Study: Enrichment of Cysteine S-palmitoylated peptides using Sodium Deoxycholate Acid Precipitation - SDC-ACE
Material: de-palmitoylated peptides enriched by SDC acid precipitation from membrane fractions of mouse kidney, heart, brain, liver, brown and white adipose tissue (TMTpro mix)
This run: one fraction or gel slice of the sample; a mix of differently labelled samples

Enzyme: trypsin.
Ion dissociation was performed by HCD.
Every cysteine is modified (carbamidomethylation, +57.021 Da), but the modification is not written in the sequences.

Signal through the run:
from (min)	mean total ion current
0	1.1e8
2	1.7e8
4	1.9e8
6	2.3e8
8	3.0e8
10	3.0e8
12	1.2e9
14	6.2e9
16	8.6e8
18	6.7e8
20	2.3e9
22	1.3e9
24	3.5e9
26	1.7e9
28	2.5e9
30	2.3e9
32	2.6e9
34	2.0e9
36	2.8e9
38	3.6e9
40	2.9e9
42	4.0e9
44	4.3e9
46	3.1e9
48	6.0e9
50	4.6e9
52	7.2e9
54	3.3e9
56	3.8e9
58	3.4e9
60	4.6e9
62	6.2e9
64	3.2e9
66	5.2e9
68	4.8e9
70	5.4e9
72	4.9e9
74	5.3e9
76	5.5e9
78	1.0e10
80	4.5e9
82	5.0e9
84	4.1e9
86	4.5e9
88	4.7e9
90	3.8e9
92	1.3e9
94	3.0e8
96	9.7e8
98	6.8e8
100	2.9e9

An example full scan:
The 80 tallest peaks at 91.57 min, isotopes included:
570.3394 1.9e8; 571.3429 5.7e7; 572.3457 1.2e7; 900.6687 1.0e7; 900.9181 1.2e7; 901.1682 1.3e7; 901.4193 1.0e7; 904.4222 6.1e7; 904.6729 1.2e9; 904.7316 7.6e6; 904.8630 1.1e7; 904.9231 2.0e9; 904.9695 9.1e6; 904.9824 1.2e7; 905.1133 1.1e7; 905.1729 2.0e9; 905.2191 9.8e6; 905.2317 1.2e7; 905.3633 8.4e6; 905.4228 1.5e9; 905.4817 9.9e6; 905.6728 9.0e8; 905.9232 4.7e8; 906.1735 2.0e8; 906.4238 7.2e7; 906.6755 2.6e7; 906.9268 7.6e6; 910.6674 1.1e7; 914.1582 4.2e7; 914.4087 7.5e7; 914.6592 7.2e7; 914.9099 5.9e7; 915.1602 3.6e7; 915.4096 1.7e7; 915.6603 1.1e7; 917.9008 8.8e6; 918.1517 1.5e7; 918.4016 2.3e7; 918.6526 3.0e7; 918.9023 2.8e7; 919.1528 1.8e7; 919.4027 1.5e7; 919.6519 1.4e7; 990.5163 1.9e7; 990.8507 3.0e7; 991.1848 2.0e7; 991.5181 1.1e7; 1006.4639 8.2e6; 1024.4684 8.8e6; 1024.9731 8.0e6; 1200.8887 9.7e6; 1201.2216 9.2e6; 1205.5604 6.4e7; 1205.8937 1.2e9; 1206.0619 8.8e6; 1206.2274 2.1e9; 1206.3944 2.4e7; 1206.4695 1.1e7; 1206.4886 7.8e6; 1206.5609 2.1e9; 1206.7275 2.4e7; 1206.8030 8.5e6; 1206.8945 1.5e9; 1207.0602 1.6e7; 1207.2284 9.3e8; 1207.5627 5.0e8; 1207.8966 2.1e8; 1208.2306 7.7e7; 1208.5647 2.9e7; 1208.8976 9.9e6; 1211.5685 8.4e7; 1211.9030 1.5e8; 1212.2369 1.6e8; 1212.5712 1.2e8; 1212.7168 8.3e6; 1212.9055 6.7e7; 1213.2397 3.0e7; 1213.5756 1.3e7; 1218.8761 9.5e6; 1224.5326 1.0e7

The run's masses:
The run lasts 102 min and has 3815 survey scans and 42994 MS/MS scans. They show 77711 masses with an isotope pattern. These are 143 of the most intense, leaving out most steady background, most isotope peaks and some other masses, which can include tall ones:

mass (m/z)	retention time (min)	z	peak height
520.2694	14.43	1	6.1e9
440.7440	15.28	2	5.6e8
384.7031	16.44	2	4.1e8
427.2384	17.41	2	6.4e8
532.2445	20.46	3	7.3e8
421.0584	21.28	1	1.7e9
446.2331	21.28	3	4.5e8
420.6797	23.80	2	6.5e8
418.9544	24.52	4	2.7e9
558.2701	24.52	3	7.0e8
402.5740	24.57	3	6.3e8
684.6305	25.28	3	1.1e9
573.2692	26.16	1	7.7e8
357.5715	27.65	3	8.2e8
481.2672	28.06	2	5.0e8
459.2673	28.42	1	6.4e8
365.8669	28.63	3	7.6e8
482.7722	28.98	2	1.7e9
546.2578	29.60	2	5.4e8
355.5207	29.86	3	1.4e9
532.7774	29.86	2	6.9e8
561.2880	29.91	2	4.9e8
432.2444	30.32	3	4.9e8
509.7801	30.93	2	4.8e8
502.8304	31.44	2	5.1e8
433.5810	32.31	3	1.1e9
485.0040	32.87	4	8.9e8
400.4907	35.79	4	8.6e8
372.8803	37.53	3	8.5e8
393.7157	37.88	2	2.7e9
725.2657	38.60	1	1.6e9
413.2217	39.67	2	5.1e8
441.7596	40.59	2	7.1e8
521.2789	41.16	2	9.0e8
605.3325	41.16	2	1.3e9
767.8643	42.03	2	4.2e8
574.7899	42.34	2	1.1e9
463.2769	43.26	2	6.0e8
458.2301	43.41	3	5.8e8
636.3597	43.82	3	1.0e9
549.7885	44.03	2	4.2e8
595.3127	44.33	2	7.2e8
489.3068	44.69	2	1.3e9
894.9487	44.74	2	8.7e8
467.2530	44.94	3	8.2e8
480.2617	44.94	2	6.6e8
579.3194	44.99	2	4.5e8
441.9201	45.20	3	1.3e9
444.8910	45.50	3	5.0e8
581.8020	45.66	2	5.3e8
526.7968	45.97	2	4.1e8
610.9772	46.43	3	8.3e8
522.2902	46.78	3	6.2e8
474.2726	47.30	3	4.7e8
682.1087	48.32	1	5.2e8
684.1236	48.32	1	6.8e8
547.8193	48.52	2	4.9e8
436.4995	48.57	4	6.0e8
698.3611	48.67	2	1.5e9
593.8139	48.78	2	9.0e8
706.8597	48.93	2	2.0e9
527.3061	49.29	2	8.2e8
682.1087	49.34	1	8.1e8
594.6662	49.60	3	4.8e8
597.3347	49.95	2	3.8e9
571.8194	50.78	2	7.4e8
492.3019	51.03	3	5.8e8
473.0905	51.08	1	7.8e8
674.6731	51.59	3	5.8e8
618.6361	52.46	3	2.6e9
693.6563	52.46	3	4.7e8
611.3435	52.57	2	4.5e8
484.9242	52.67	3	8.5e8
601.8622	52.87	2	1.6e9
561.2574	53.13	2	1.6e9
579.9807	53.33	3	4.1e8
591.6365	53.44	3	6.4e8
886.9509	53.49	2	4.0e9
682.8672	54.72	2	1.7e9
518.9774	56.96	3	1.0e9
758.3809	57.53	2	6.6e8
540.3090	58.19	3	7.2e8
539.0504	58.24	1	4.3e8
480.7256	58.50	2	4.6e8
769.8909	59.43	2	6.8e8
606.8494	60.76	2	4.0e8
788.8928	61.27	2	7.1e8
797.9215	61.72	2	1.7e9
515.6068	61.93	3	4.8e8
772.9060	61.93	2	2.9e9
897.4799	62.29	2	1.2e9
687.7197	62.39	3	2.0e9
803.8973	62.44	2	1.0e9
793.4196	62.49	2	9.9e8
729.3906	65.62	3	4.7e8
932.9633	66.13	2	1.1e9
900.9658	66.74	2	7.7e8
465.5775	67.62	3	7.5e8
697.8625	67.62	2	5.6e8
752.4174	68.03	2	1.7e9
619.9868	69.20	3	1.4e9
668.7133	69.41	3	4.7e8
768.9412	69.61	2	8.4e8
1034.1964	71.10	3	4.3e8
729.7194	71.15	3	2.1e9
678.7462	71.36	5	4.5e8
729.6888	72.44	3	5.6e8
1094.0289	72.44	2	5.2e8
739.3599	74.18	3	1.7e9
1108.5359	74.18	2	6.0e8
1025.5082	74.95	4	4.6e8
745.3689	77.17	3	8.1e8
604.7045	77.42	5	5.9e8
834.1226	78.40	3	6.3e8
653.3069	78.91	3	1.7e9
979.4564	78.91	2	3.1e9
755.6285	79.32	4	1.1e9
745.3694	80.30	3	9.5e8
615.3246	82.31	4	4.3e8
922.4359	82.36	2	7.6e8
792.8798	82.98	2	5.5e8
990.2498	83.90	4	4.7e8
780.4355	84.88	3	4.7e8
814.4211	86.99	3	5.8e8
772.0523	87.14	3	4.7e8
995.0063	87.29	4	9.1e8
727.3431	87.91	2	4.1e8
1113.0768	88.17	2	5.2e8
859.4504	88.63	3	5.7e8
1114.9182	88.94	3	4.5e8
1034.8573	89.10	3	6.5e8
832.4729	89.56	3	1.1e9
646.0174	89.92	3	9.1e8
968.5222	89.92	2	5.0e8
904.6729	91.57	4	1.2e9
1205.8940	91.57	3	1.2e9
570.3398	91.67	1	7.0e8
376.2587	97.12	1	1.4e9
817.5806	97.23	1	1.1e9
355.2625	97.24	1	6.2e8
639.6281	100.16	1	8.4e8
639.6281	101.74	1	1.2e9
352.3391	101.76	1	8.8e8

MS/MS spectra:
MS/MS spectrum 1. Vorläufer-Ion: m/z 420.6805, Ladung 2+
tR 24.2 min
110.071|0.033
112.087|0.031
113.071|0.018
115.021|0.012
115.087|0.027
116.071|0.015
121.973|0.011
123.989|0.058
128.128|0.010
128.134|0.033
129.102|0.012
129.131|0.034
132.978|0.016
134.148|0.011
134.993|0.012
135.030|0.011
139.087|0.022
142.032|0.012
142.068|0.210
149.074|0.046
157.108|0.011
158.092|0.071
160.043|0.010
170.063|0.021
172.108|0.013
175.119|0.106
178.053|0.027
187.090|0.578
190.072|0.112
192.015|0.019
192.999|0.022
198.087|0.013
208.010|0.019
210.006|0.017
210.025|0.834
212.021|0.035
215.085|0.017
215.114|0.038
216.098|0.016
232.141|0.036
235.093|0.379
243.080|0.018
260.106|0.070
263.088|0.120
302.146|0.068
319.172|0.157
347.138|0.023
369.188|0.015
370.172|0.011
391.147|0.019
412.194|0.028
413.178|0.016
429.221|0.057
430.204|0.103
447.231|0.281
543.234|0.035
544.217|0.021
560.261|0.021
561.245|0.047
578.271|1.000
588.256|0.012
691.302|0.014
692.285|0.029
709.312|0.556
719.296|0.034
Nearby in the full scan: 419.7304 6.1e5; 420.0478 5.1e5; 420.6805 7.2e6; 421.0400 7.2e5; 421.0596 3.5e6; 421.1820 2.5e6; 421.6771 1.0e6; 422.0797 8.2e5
Assignment: MMMQSGR
Probability: 99%
Other candidates: -
Annotated peaks: {"175.119": "y1", "232.141": "y2", "319.172": "y3", "447.231": "y4", "578.271": "y5", "709.312": "y6", "263.088": "b2", "157.108": "y1-H2O", "158.092": "y1-NH3", "215.114": "y2-NH3", "302.146": "y3-NH3", "429.221": "y4-H2O", "430.204": "y4-NH3", "560.261": "y5-H2O", "561.245": "y5-NH3", "691.302": "y6-H2O", "692.285": "y6-NH3", "235.093": "a2", "198.087": "internal QS-H2O", "216.098": "internal QS", "260.106": "internal MQ", "347.138": "internal MQS", "391.147": "internal MMQ", "112.087": "imm. R-NH3"}

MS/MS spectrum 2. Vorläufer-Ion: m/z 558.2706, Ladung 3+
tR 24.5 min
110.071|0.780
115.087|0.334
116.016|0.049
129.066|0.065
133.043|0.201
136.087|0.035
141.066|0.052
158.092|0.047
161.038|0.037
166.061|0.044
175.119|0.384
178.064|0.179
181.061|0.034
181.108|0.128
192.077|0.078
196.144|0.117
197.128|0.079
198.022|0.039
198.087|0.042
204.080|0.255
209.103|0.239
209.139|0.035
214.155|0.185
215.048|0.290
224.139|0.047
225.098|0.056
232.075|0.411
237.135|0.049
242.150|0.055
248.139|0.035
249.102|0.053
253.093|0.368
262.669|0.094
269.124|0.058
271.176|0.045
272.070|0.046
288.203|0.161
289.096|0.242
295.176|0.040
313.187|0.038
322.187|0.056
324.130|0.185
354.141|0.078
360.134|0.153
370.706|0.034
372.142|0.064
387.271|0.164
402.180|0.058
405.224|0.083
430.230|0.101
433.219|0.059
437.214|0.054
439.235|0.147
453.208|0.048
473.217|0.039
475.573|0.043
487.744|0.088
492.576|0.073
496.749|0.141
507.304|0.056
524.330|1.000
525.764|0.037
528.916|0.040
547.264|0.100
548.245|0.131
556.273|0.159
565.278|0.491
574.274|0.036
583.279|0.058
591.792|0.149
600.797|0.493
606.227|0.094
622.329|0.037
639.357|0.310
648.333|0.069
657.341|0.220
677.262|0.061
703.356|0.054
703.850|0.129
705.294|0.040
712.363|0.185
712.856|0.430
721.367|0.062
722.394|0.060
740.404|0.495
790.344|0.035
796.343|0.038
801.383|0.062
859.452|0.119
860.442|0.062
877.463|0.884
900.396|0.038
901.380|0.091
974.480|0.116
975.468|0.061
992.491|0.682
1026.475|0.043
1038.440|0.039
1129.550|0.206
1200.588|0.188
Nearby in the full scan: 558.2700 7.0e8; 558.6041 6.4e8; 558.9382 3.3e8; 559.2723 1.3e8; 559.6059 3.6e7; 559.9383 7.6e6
Assignment: ACQIAHDHTDHVIR
Probability: 99%
Other candidates: -
Annotated peaks: {"175.119": "y1", "288.203": "y2", "387.271": "y3", "524.330": "y4", "262.669": "y4^2+", "639.357": "y5", "740.404": "y6", "370.706": "y6^2+", "877.463": "y7", "439.235": "y7^2+", "992.491": "y8", "496.749": "y8^2+", "1129.550": "y9", "565.278": "y9^2+", "1200.588": "y10", "600.797": "y10^2+", "657.341": "y11^2+", "721.367": "y12^2+", "801.383": "y13^2+", "232.075": "b2", "360.134": "b3", "473.217": "b4", "796.343": "b7", "158.092": "y1-NH3", "271.176": "y2-NH3", "507.304": "y4-NH3", "622.329": "y5-NH3", "722.394": "y6-H2O", "859.452": "y7-H2O", "860.442": "y7-NH3", "430.230": "y7-H2O^2+", "974.480": "y8-H2O", "975.468": "y8-NH3", "487.744": "y8-H2O^2+", "556.273": "y9-H2O^2+", "591.792": "y10-H2O^2+", "648.333": "y11-H2O^2+", "712.363": "y12-H2O^2+", "712.856": "y12-NH3^2+", "204.080": "a2", "181.108": "internal AH-CO", "209.103": "internal AH", "209.139": "internal HV-CO", "214.155": "internal QI-CO", "225.098": "internal HD-CO", "237.135": "internal HV", "242.150": "internal QI", "253.093": "internal HD", "289.096": "internal CQ", "313.187": "internal QIA", "322.187": "internal IAH", "324.130": "internal AHD", "354.141": "internal DHT", "402.180": "internal CQI", "437.214": "internal IAHD", "453.208": "internal TDHV", "110.071": "imm. H", "133.043": "imm. C(cam)"}

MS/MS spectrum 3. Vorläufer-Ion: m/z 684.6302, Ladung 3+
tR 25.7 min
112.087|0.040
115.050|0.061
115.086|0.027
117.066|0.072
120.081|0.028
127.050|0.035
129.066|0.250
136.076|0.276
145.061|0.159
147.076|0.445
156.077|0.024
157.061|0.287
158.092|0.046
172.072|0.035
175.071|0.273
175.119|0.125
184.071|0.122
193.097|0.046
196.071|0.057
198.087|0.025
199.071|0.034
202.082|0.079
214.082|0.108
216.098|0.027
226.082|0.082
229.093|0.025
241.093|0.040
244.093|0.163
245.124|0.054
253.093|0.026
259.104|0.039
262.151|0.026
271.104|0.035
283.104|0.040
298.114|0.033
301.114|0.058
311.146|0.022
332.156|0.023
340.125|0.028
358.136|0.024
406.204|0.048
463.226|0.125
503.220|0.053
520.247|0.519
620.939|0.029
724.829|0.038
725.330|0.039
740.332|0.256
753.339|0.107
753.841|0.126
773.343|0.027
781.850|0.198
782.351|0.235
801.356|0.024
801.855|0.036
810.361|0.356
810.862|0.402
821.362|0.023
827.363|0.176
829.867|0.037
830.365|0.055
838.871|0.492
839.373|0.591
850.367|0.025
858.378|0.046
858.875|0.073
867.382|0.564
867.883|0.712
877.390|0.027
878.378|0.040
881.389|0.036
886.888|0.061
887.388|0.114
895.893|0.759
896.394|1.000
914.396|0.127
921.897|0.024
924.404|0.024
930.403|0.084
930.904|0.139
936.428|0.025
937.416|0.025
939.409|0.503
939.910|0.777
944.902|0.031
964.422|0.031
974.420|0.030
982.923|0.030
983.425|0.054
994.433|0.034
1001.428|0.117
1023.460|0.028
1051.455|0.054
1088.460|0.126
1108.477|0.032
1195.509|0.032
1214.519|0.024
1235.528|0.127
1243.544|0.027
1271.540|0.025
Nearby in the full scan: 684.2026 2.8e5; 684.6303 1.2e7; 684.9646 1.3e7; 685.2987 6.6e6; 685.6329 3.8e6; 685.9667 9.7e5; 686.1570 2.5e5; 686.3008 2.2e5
Assignment: SSSGGGGGGGRFSSSSGYGGGSSR
Probability: 99%
Other candidates: -
Annotated peaks: {"175.119": "y1", "262.151": "y2", "406.204": "y4", "463.226": "y5", "520.247": "y6", "740.332": "y8", "827.363": "y9", "914.396": "y10", "1001.428": "y11", "1088.460": "y12", "1235.528": "y13", "724.829": "y15^2+", "753.339": "y16^2+", "781.850": "y17^2+", "810.361": "y18^2+", "838.871": "y19^2+", "867.382": "y20^2+", "895.893": "y21^2+", "939.409": "y22^2+", "982.923": "y23^2+", "175.071": "b2", "964.422": "b12", "1051.455": "b13", "158.092": "y1-NH3", "245.124": "y2-NH3", "332.156": "y3-NH3", "503.220": "y6-NH3", "983.425": "y11-H2O", "773.343": "y17-NH3^2+", "801.356": "y18-H2O^2+", "801.855": "y18-NH3^2+", "829.867": "y19-H2O^2+", "830.365": "y19-NH3^2+", "858.378": "y20-H2O^2+", "858.875": "y20-NH3^2+", "886.888": "y21-H2O^2+", "887.388": "y21-NH3^2+", "930.403": "y22-H2O^2+", "930.904": "y22-NH3^2+", "974.420": "y23-NH3^2+", "157.061": "b2-H2O", "244.093": "b3-H2O", "301.114": "b4-H2O", "358.136": "b5-H2O", "147.076": "a2", "936.428": "a12", "1023.460": "a13", "115.050": "internal GG", "117.066": "internal SG-CO", "127.050": "internal SG-H2O", "145.061": "internal SG", "172.072": "internal GGG", "184.071": "internal SGG-H2O", "202.082": "internal SGG", "229.093": "internal GGGG", "259.104": "internal SGGG", "112.087": "imm. R-NH3", "120.081": "imm. F", "136.076": "imm. Y", "725.330": "y15^2+ isotope", "753.841": "y16^2+ isotope", "782.351": "y17^2+ isotope", "810.862": "y18^2+ isotope", "839.373": "y19^2+ isotope", "867.883": "y20^2+ isotope", "896.394": "y21^2+ isotope", "939.910": "y22^2+ isotope"}

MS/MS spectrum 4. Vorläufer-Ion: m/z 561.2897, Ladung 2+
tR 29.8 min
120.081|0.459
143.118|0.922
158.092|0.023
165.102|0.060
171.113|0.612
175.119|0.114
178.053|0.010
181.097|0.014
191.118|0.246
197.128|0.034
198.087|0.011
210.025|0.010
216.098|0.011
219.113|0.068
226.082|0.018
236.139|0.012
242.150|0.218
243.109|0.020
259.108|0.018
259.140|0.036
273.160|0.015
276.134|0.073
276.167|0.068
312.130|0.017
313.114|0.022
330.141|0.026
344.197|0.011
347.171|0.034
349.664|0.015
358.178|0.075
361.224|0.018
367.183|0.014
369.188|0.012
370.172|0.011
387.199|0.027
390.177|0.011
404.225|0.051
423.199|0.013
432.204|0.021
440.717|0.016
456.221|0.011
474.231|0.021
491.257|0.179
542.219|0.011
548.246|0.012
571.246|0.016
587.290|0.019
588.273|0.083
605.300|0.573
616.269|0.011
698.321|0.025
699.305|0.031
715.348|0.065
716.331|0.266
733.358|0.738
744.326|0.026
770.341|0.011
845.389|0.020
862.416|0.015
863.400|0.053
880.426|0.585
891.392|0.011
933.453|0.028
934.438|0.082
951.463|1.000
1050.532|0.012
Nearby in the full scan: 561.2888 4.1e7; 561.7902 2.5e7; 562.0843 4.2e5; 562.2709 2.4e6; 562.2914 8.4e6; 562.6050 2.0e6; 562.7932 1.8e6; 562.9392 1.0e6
Assignment: AVAFQNSQTR
Probability: 99%
Other candidates: -
Annotated peaks: {"175.119": "y1", "276.167": "y2", "404.225": "y3", "491.257": "y4", "605.300": "y5", "733.358": "y6", "367.183": "y6^2+", "880.426": "y7", "440.717": "y7^2+", "951.463": "y8", "1050.532": "y9", "171.113": "b2", "242.150": "b3", "158.092": "y1-NH3", "259.140": "y2-NH3", "387.199": "y3-NH3", "474.231": "y4-NH3", "587.290": "y5-H2O", "588.273": "y5-NH3", "715.348": "y6-H2O", "716.331": "y6-NH3", "358.178": "y6-H2O^2+", "862.416": "y7-H2O", "863.400": "y7-NH3", "432.204": "y7-NH3^2+", "933.453": "y8-H2O", "934.438": "y8-NH3", "143.118": "a2", "191.118": "internal AF-CO", "198.087": "internal SQ-H2O", "216.098": "internal SQ", "219.113": "internal AF", "243.109": "internal QN", "276.134": "internal FQ", "312.130": "internal QNS-H2O", "330.141": "internal QNS", "347.171": "internal AFQ", "390.177": "internal FQN", "120.081": "imm. F"}

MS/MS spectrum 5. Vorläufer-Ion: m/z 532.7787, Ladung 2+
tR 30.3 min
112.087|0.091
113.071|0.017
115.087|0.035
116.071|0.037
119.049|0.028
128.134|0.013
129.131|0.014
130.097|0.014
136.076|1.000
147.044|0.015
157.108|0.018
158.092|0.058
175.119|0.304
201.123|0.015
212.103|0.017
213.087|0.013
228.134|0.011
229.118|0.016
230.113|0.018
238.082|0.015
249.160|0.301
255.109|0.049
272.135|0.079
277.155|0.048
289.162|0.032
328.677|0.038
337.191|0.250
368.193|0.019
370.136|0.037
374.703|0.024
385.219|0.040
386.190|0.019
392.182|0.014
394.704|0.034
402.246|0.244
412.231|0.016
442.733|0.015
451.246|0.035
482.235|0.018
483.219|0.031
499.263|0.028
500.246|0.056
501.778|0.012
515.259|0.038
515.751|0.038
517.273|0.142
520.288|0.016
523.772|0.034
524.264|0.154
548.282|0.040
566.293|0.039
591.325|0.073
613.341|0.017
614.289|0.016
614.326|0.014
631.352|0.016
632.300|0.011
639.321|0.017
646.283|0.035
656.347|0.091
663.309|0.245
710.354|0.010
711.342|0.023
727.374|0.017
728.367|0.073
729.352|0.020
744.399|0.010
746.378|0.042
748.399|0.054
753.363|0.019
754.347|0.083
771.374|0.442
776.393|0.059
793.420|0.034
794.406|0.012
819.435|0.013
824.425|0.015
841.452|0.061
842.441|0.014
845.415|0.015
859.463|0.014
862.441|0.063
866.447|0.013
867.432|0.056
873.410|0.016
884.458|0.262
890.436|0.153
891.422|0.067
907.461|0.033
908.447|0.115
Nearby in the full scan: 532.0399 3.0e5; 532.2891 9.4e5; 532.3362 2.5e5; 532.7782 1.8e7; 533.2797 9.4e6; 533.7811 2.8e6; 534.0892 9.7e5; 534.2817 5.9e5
Assignment: YLDRDLNR
Probability: 99%
Other candidates: -
Annotated peaks: {"175.119": "y1", "289.162": "y2", "402.246": "y3", "517.273": "y4", "337.191": "y5^2+", "394.704": "y6^2+", "451.246": "y7^2+", "277.155": "b2", "392.182": "b3", "548.282": "b4", "663.309": "b5", "776.393": "b6", "890.436": "b7", "157.108": "y1-H2O", "158.092": "y1-NH3", "272.135": "y2-NH3", "385.219": "y3-NH3", "499.263": "y4-H2O", "500.246": "y4-NH3", "656.347": "y5-NH3", "328.677": "y5-NH3^2+", "771.374": "y6-NH3", "386.190": "y6-NH3^2+", "884.458": "y7-NH3", "442.733": "y7-NH3^2+", "646.283": "b5-NH3", "873.410": "b7-NH3", "249.160": "a2", "520.288": "a4", "748.399": "a6", "862.441": "a7", "523.772": "precursor-H2O^2+", "524.264": "precursor-NH3^2+", "201.123": "internal LD-CO", "228.134": "internal LN", "229.118": "internal LD", "112.087": "imm. R-NH3", "136.076": "imm. Y"}

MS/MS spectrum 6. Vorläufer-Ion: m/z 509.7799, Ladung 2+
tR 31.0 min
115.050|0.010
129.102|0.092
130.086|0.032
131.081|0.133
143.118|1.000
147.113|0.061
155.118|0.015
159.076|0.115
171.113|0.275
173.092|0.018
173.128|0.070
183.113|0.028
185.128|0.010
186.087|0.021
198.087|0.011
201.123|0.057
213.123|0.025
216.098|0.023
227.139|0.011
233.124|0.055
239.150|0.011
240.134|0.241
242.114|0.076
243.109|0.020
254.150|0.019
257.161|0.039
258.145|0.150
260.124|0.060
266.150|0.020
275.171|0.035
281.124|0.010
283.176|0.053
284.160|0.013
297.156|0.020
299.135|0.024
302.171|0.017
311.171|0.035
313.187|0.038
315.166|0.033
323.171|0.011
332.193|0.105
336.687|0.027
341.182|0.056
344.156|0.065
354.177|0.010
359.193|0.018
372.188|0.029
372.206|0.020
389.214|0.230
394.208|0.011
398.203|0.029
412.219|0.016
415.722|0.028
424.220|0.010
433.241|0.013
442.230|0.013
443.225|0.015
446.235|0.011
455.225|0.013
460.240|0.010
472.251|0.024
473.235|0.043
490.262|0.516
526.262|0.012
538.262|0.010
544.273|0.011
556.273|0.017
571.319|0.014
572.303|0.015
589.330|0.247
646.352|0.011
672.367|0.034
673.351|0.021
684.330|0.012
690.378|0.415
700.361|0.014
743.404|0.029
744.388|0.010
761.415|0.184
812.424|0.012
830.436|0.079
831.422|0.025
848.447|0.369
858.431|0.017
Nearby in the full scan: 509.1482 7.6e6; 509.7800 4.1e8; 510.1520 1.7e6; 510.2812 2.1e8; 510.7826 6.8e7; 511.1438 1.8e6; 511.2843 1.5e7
Assignment: GLSATVTGGQK
Probability: 99%
Other candidates: -
Annotated peaks: {"147.113": "y1", "275.171": "y2", "332.193": "y3", "389.214": "y4", "490.262": "y5", "589.330": "y6", "690.378": "y7", "761.415": "y8", "848.447": "y9", "171.113": "b2", "258.145": "b3", "744.388": "b9", "129.102": "y1-H2O", "130.086": "y1-NH3", "257.161": "y2-H2O", "315.166": "y3-NH3", "372.188": "y4-NH3", "472.251": "y5-H2O", "473.235": "y5-NH3", "571.319": "y6-H2O", "572.303": "y6-NH3", "672.367": "y7-H2O", "673.351": "y7-NH3", "336.687": "y7-H2O^2+", "743.404": "y8-H2O", "372.206": "y8-H2O^2+", "830.436": "y9-H2O", "831.422": "y9-NH3", "415.722": "y9-H2O^2+", "240.134": "b3-H2O", "311.171": "b4-H2O", "412.219": "b5-H2O", "143.118": "a2", "115.050": "internal GG", "131.081": "internal SA-CO", "159.076": "internal SA", "173.092": "internal AT", "173.128": "internal LS-CO", "183.113": "internal LS-H2O", "186.087": "internal GQ", "198.087": "internal TGG-H2O", "201.123": "internal LS", "216.098": "internal TGG", "242.114": "internal SAT-H2O", "243.109": "internal GGQ", "260.124": "internal SAT", "284.160": "internal TVT-H2O", "302.171": "internal TVT", "344.156": "internal TGGQ", "359.193": "internal SATV"}

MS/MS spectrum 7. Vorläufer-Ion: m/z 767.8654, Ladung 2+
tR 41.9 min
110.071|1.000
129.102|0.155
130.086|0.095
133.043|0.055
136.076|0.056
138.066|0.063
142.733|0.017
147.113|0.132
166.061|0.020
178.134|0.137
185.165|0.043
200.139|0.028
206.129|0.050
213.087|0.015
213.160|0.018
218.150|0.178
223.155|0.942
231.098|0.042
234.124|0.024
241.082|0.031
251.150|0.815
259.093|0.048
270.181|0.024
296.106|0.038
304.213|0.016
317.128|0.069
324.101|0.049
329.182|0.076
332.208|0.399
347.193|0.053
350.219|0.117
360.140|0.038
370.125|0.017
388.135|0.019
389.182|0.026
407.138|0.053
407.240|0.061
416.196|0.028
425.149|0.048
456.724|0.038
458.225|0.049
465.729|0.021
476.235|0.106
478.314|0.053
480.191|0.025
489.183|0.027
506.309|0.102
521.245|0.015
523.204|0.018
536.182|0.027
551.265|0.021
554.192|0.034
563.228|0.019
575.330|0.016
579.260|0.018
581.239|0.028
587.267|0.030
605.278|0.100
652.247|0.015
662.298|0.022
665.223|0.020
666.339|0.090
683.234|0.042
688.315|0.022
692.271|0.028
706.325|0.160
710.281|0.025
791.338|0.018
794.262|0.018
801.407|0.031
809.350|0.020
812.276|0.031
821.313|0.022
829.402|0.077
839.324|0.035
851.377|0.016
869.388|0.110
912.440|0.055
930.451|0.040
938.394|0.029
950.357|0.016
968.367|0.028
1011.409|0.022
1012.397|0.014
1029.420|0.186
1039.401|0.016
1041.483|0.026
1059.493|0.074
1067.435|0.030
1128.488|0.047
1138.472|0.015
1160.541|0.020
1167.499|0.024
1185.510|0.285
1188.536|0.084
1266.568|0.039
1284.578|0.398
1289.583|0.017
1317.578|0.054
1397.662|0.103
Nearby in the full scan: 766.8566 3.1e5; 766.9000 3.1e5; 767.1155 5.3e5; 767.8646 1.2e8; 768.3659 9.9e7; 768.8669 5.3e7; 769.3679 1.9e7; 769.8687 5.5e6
Assignment: HLVGVCYTEEEAK
Probability: 99%
Other candidates: -
Annotated peaks: {"147.113": "y1", "218.150": "y2", "347.193": "y3", "476.235": "y4", "605.278": "y5", "706.325": "y6", "869.388": "y7", "1029.420": "y8", "1128.488": "y9", "1185.510": "y10", "1284.578": "y11", "1397.662": "y12", "251.150": "b2", "350.219": "b3", "407.240": "b4", "506.309": "b5", "666.339": "b6", "829.402": "b7", "930.451": "b8", "465.729": "b8^2+", "1059.493": "b9", "1188.536": "b10", "1317.578": "b11", "129.102": "y1-H2O", "130.086": "y1-NH3", "200.139": "y2-H2O", "329.182": "y3-H2O", "458.225": "y4-H2O", "587.267": "y5-H2O", "688.315": "y6-H2O", "851.377": "y7-H2O", "1011.409": "y8-H2O", "1012.397": "y8-NH3", "1167.499": "y10-H2O", "1266.568": "y11-H2O", "332.208": "b3-H2O", "912.440": "b8-H2O", "456.724": "b8-H2O^2+", "1041.483": "b9-H2O", "521.245": "b9-H2O^2+", "223.155": "a2", "478.314": "a5", "801.407": "a7", "1160.541": "a10", "1289.583": "a11", "185.165": "internal LV-CO", "213.087": "internal TE-H2O", "213.160": "internal LV", "231.098": "internal TE", "241.082": "internal EE-H2O", "259.093": "internal EE", "270.181": "internal LVG", "296.106": "internal CY-CO", "317.128": "internal GVC", "324.101": "internal CY", "360.140": "internal TEE", "370.125": "internal EEE-H2O", "388.135": "internal EEE", "407.138": "internal CYT-H2O", "416.196": "internal VGVC", "425.149": "internal CYT", "480.191": "internal GVCY", "489.183": "internal TEEE", "523.204": "internal YTEE", "554.192": "internal CYTE", "110.071": "imm. H", "133.043": "imm. C(cam)", "136.076": "imm. Y"}

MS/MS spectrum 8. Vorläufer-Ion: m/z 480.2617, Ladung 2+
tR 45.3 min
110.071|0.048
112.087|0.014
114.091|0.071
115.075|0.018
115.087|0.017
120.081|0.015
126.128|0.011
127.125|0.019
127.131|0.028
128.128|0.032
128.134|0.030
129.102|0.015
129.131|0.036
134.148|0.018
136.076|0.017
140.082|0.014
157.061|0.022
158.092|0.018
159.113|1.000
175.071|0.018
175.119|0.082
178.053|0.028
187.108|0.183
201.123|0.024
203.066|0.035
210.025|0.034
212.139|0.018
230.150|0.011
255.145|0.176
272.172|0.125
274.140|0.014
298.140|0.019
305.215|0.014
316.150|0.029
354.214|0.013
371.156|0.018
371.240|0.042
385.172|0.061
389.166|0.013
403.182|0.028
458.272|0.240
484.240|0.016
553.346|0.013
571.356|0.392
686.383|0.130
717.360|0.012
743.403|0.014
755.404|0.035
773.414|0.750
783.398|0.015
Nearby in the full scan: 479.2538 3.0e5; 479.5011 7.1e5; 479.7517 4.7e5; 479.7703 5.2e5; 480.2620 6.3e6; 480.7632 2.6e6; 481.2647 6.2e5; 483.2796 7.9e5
Assignment: SVSDLSVPR
Probability: 99%
Other candidates: -
Annotated peaks: {"175.119": "y1", "272.172": "y2", "371.240": "y3", "458.272": "y4", "571.356": "y5", "686.383": "y6", "773.414": "y7", "187.108": "b2", "274.140": "b3", "389.166": "b4", "158.092": "y1-NH3", "255.145": "y2-NH3", "354.214": "y3-NH3", "553.346": "y5-H2O", "755.404": "y7-H2O", "371.156": "b4-H2O", "484.240": "b5-H2O", "159.113": "a2", "175.071": "internal SD-CO", "201.123": "internal LS", "203.066": "internal SD", "298.140": "internal SDL-H2O", "316.150": "internal SDL", "403.182": "internal SDLS", "112.087": "imm. R-NH3"}

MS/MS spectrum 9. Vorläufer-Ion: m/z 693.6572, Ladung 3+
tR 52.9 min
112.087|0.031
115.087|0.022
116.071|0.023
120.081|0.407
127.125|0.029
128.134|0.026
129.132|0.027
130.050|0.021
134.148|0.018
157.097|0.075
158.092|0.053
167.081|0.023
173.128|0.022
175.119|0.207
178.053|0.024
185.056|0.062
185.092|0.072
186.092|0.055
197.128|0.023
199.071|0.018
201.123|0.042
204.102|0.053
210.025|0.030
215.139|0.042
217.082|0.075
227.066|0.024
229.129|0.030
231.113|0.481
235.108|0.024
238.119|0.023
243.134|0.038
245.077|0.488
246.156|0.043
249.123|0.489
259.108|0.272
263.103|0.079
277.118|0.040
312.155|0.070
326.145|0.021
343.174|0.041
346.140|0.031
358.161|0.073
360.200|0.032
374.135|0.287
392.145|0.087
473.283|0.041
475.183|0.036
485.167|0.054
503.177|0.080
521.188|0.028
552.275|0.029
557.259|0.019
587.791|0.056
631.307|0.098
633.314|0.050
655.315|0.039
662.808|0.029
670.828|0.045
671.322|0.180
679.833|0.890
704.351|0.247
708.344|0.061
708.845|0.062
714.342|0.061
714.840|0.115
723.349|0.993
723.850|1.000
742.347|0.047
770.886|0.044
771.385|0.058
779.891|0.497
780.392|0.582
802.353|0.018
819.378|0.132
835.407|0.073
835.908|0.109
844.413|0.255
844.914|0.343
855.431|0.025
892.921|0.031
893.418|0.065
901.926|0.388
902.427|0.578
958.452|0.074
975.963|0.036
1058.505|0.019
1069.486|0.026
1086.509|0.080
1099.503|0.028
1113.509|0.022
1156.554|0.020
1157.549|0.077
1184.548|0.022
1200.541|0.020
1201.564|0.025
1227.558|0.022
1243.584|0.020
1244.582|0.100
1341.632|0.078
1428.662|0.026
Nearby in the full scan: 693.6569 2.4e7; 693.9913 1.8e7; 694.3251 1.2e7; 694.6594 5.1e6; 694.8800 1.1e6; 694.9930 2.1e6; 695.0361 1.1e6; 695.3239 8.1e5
Assignment: EFDELSPSAQRDACLNAR
Probability: 99%
Other candidates: -
Annotated peaks: {"175.119": "y1", "246.156": "y2", "360.200": "y3", "473.283": "y4", "633.314": "y5", "704.351": "y6", "819.378": "y7", "552.275": "y9^2+", "587.791": "y10^2+", "631.307": "y11^2+", "679.833": "y12^2+", "723.349": "y13^2+", "779.891": "y14^2+", "844.413": "y15^2+", "901.926": "y16^2+", "277.118": "b2", "392.145": "b3", "521.188": "b4", "158.092": "y1-NH3", "229.129": "y2-NH3", "343.174": "y3-NH3", "802.353": "y7-NH3", "958.452": "y8-NH3", "1086.509": "y9-NH3", "1156.554": "y10-H2O", "1157.549": "y10-NH3", "1244.582": "y11-NH3", "1341.632": "y12-NH3", "670.828": "y12-H2O^2+", "671.322": "y12-NH3^2+", "714.342": "y13-H2O^2+", "714.840": "y13-NH3^2+", "770.886": "y14-H2O^2+", "771.385": "y14-NH3^2+", "835.407": "y15-H2O^2+", "892.921": "y16-H2O^2+", "893.418": "y16-NH3^2+", "259.108": "b2-H2O", "374.135": "b3-H2O", "503.177": "b4-H2O", "249.123": "a2", "157.097": "internal SP-CO", "167.081": "internal SP-H2O", "173.128": "internal LS-CO", "185.092": "internal SP", "201.123": "internal LS", "215.139": "internal EL-CO", "217.082": "internal DE-CO", "227.066": "internal DE-H2O", "235.108": "internal FD-CO", "243.134": "internal EL", "245.077": "internal DE", "263.103": "internal FD", "358.161": "internal DEL", "655.315": "internal PSAQRD", "112.087": "imm. R-NH3", "120.081": "imm. F", "723.850": "y13^2+ isotope", "780.392": "y14^2+ isotope", "835.908": "y15-H2O^2+ isotope", "844.914": "y15^2+ isotope", "902.427": "y16^2+ isotope"}

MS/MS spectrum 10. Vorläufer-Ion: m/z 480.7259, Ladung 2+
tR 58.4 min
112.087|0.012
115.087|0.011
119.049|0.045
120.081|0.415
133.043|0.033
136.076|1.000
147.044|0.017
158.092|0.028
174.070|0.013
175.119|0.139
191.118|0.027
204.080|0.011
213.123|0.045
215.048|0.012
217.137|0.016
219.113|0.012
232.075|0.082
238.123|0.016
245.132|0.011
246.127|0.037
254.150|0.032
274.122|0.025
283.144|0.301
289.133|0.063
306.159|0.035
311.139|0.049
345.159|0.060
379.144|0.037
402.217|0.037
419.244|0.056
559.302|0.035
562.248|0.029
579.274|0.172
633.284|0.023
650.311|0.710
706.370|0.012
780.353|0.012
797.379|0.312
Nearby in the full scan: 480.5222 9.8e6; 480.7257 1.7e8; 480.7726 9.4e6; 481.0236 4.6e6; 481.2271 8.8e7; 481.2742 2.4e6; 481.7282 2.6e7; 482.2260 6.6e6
Assignment: YFACLMR
Probability: 99%
Other candidates: -
Annotated peaks: {"175.119": "y1", "306.159": "y2", "419.244": "y3", "579.274": "y4", "650.311": "y5", "797.379": "y6", "311.139": "b2", "158.092": "y1-NH3", "289.133": "y2-NH3", "402.217": "y3-NH3", "562.248": "y4-NH3", "633.284": "y5-NH3", "780.353": "y6-NH3", "283.144": "a2", "191.118": "internal FA-CO", "204.080": "internal AC-CO", "217.137": "internal LM-CO", "219.113": "internal FA", "232.075": "internal AC", "245.132": "internal LM", "246.127": "internal CL-CO", "274.122": "internal CL", "345.159": "internal ACL", "379.144": "internal FAC", "112.087": "imm. R-NH3", "120.081": "imm. F", "133.043": "imm. C(cam)", "136.076": "imm. Y"}

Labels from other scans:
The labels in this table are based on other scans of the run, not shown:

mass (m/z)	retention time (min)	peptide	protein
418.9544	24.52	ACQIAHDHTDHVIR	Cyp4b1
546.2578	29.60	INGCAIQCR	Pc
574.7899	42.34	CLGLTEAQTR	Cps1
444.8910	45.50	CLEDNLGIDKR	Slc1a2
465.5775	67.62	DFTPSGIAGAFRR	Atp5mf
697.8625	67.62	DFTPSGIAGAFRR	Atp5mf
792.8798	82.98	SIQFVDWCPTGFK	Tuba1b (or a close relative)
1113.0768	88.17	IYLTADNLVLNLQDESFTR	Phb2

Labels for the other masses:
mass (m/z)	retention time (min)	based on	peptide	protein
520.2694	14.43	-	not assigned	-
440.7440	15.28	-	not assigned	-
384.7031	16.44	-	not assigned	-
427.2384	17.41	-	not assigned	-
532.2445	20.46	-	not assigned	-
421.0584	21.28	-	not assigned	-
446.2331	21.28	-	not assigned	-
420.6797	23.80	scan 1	MMMQSGR	Slc25a4 (or a close relative)
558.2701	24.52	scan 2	ACQIAHDHTDHVIR	Cyp4b1
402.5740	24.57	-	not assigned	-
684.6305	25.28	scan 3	SSSGGGGGGGRFSSSSGYGGGSSR	KRT9 of Homo sapiens (or a close relative), a contaminant
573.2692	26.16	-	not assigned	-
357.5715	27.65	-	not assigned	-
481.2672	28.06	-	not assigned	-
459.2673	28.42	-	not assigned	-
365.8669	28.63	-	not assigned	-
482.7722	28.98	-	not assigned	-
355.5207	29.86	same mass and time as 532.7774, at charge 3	YLDRDLNR	Acy3
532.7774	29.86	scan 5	YLDRDLNR	Acy3
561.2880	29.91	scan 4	AVAFQNSQTR	Uqcrc2
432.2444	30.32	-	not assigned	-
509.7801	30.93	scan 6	GLSATVTGGQK	Plp1
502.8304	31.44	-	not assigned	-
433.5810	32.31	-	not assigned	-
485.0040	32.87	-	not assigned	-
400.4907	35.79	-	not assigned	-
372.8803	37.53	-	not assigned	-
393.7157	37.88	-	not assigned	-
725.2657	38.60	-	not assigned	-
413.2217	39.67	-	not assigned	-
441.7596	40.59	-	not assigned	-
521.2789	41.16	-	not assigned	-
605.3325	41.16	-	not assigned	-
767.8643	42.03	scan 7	HLVGVCYTEEEAK	Cyc1
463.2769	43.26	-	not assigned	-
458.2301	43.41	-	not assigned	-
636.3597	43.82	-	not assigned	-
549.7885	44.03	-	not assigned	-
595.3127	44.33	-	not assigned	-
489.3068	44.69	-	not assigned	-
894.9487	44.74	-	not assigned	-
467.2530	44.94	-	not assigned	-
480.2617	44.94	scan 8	SVSDLSVPR	Slc25a20
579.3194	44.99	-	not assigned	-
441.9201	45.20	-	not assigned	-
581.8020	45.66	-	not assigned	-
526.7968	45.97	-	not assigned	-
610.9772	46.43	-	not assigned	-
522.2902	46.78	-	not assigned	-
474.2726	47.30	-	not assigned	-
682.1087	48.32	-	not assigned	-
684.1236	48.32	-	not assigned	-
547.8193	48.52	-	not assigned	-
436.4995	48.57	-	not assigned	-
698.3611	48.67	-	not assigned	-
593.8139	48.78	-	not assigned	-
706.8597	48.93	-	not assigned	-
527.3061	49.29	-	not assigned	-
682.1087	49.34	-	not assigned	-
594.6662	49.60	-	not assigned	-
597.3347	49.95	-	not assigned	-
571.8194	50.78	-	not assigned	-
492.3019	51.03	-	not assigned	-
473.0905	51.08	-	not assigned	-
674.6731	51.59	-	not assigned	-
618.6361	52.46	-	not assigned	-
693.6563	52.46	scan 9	EFDELSPSAQRDACLNAR	Atp2a2
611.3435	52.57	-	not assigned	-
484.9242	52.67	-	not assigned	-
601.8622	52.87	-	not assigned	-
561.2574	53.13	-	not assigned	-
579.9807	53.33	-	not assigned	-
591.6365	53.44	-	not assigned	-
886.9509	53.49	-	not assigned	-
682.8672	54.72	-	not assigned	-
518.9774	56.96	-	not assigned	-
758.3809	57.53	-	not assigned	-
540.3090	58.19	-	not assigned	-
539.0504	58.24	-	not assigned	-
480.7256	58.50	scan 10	YFACLMR	Ndufb9
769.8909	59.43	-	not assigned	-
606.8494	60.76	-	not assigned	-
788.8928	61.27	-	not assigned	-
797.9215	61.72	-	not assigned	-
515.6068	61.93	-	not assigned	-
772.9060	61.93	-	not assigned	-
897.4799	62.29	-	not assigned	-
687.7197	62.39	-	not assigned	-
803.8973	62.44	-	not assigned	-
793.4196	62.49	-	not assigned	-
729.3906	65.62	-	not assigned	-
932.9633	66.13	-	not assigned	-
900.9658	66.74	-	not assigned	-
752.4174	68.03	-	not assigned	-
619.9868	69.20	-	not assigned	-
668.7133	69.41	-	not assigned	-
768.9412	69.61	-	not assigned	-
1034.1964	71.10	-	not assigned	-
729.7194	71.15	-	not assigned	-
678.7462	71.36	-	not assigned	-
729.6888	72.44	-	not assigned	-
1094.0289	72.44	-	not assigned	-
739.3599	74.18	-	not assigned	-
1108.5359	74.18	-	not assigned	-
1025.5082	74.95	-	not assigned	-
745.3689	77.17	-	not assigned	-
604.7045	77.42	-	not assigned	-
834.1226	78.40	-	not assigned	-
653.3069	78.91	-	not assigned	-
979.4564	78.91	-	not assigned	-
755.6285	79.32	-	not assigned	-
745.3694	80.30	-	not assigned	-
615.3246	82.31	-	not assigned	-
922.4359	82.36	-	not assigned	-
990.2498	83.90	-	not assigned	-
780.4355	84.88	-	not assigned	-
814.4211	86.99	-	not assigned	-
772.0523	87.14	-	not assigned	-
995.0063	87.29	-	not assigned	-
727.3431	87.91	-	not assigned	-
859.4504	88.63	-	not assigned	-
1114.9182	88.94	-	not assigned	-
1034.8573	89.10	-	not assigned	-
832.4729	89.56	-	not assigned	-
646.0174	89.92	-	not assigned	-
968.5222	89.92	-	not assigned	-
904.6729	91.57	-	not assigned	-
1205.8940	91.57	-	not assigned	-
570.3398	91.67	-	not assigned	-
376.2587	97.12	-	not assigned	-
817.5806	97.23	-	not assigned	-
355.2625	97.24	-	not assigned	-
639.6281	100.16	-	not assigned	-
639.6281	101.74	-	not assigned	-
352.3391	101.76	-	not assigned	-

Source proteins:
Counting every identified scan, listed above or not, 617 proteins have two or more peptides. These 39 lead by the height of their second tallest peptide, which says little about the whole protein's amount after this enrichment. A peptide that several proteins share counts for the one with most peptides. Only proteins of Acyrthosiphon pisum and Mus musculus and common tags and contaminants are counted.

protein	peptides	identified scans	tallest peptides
Sorting and assembly machinery component 50 homolog (Samm50, Q8BGH2)	7	17	7.6e8 3.7e8 1.0e7
2',3'-cyclic-nucleotide 3'-phosphodiesterase (Cnp, P16330)	14	21	3.6e8 3.2e8 1.1e8
Cytochrome b-c1 complex subunit 1, mitochondrial (Uqcrc1, Q9CZ13)	20	39	3.7e8 2.6e8 2.6e8
Carnitine O-palmitoyltransferase 1, muscle isoform (Cpt1b, Q924X2)	12	28	2.8e8 2.3e8 3.1e7
Myelin proteolipid protein (Plp1, P60202)	7	15	4.8e8 1.6e8 6.6e7
Keratin, type I cytoskeletal 9 (KRT9, P35527, Homo sapiens), a common contaminant	44	110	1.1e9 1.5e8 1.4e8
ADP/ATP translocase 1 (Slc25a4, P48962)	23	103	6.5e8 1.4e8 6.7e7
Carbamoyl-phosphate synthase [ammonia], mitochondrial (Cps1, Q8C196)	12	19	1.1e9 1.4e8 5.1e7
Mitochondrial carnitine/acylcarnitine carrier protein (Slc25a20, Q9Z2Z6)	3	9	6.6e8 1.4e8 3.5e6
Isoform 4 of Myelin basic protein (Mbp, P04370-4)	15	25	2.3e8 1.3e8 6.3e6
Actin, cytoplasmic 1 (Actb, P60710)	17	36	3.0e8 1.2e8 4.0e7
Prohibitin-2 (Phb2, O35129)	16	23	5.2e8 1.2e8 4.4e7
Titin (Ttn, A2ASS6)	100	142	1.3e8 1.0e8 7.1e7
UDP-glucuronosyltransferase 3A2 (Ugt3a2, Q8JZZ0)	4	9	1.2e8 9.9e7 3.9e6
Cytochrome b-c1 complex subunit 2, mitochondrial (Uqcrc2, Q9DB77)	15	24	4.9e8 9.7e7 7.5e7
Calcium/calmodulin-dependent protein kinase type II subunit alpha (Camk2a, P11798)	9	14	2.0e8 9.6e7 3.2e7
Clathrin heavy chain 1 (Cltc, Q68FD5)	14	20	9.3e7 8.8e7 7.6e7
Sarcoplasmic/endoplasmic reticulum calcium ATPase 2 (Atp2a2, O55143)	43	70	4.7e8 8.2e7 7.5e7
Keratin, type II cytoskeletal 1 (KRT1, P04264, Homo sapiens), a common contaminant	34	58	2.6e8 7.9e7 3.2e7
Synaptosomal-associated protein 25 (Snap25, P60879)	15	33	1.8e8 7.8e7 6.0e7
Mitochondrial brown fat uncoupling protein 1 (Ucp1, P12242)	10	17	1.6e8 7.8e7 5.9e7
Glyceraldehyde-3-phosphate dehydrogenase (Gapdh, P16858)	7	11	2.8e8 7.4e7 5.0e6
Basement membrane-specific heparan sulfate proteoglycan core protein (Hspg2, Q05793)	10	15	1.5e8 7.2e7 5.0e7
Mitochondrial 2-oxoglutarate/malate carrier protein (Slc25a11, Q9CR62)	10	25	2.7e8 7.1e7 3.5e7
NADH dehydrogenase [ubiquinone] flavoprotein 1, mitochondrial (Ndufv1, Q91YT0)	4	7	1.1e8 7.0e7 4.3e6
ATP synthase F(0) complex subunit f, mitochondrial (Atp5mf, P56135)	8	15	7.5e8 6.9e7 5.8e7
Hornerin (HRNR, Q86YZ3, Homo sapiens), a common contaminant	94	205	7.4e7 6.6e7 4.9e7
Solute carrier family 25 member 3 (Slc25a3, Q8VEM8)	9	15	2.4e8 5.9e7 1.8e7
Cytochrome P450 4B1 (Cyp4b1, Q64462)	13	73	2.7e9 5.1e7 3.2e7
Pyruvate carboxylase, mitochondrial (Pc, Q05920)	15	21	5.4e8 4.5e7 2.2e7
Fatty acid synthase (Fasn, P19096)	13	17	5.5e7 4.5e7 1.4e7
Cytochrome c oxidase subunit 5A, mitochondrial (Cox5a, P12787)	5	8	7.8e7 4.3e7 2.2e7
Platelet glycoprotein 4 (Cd36, Q08857)	4	7	4.8e7 4.2e7 3.3e6
Isocitrate dehydrogenase [NAD] subunit gamma 1, mitochondrial (Idh3g, P70404)	3	13	7.3e7 4.0e7 6.6e6
Trypsin (P00761, Sus scrofa), a common contaminant	5	6	1.1e8 4.0e7 1.5e7
Ferritin heavy chain (Fth1, P09528)	11	25	2.7e8 3.9e7 3.6e7
Sodium/potassium-transporting ATPase subunit alpha-1 (Atp1a1, Q8VDN2)	30	38	9.0e7 3.7e7 1.6e7
Non-selective voltage-gated ion channel VDAC1 (Vdac1, Q60932)	14	17	6.0e7 3.7e7 2.3e7
Progranulin (Grn, P28798)	2	9	6.0e7 3.7e7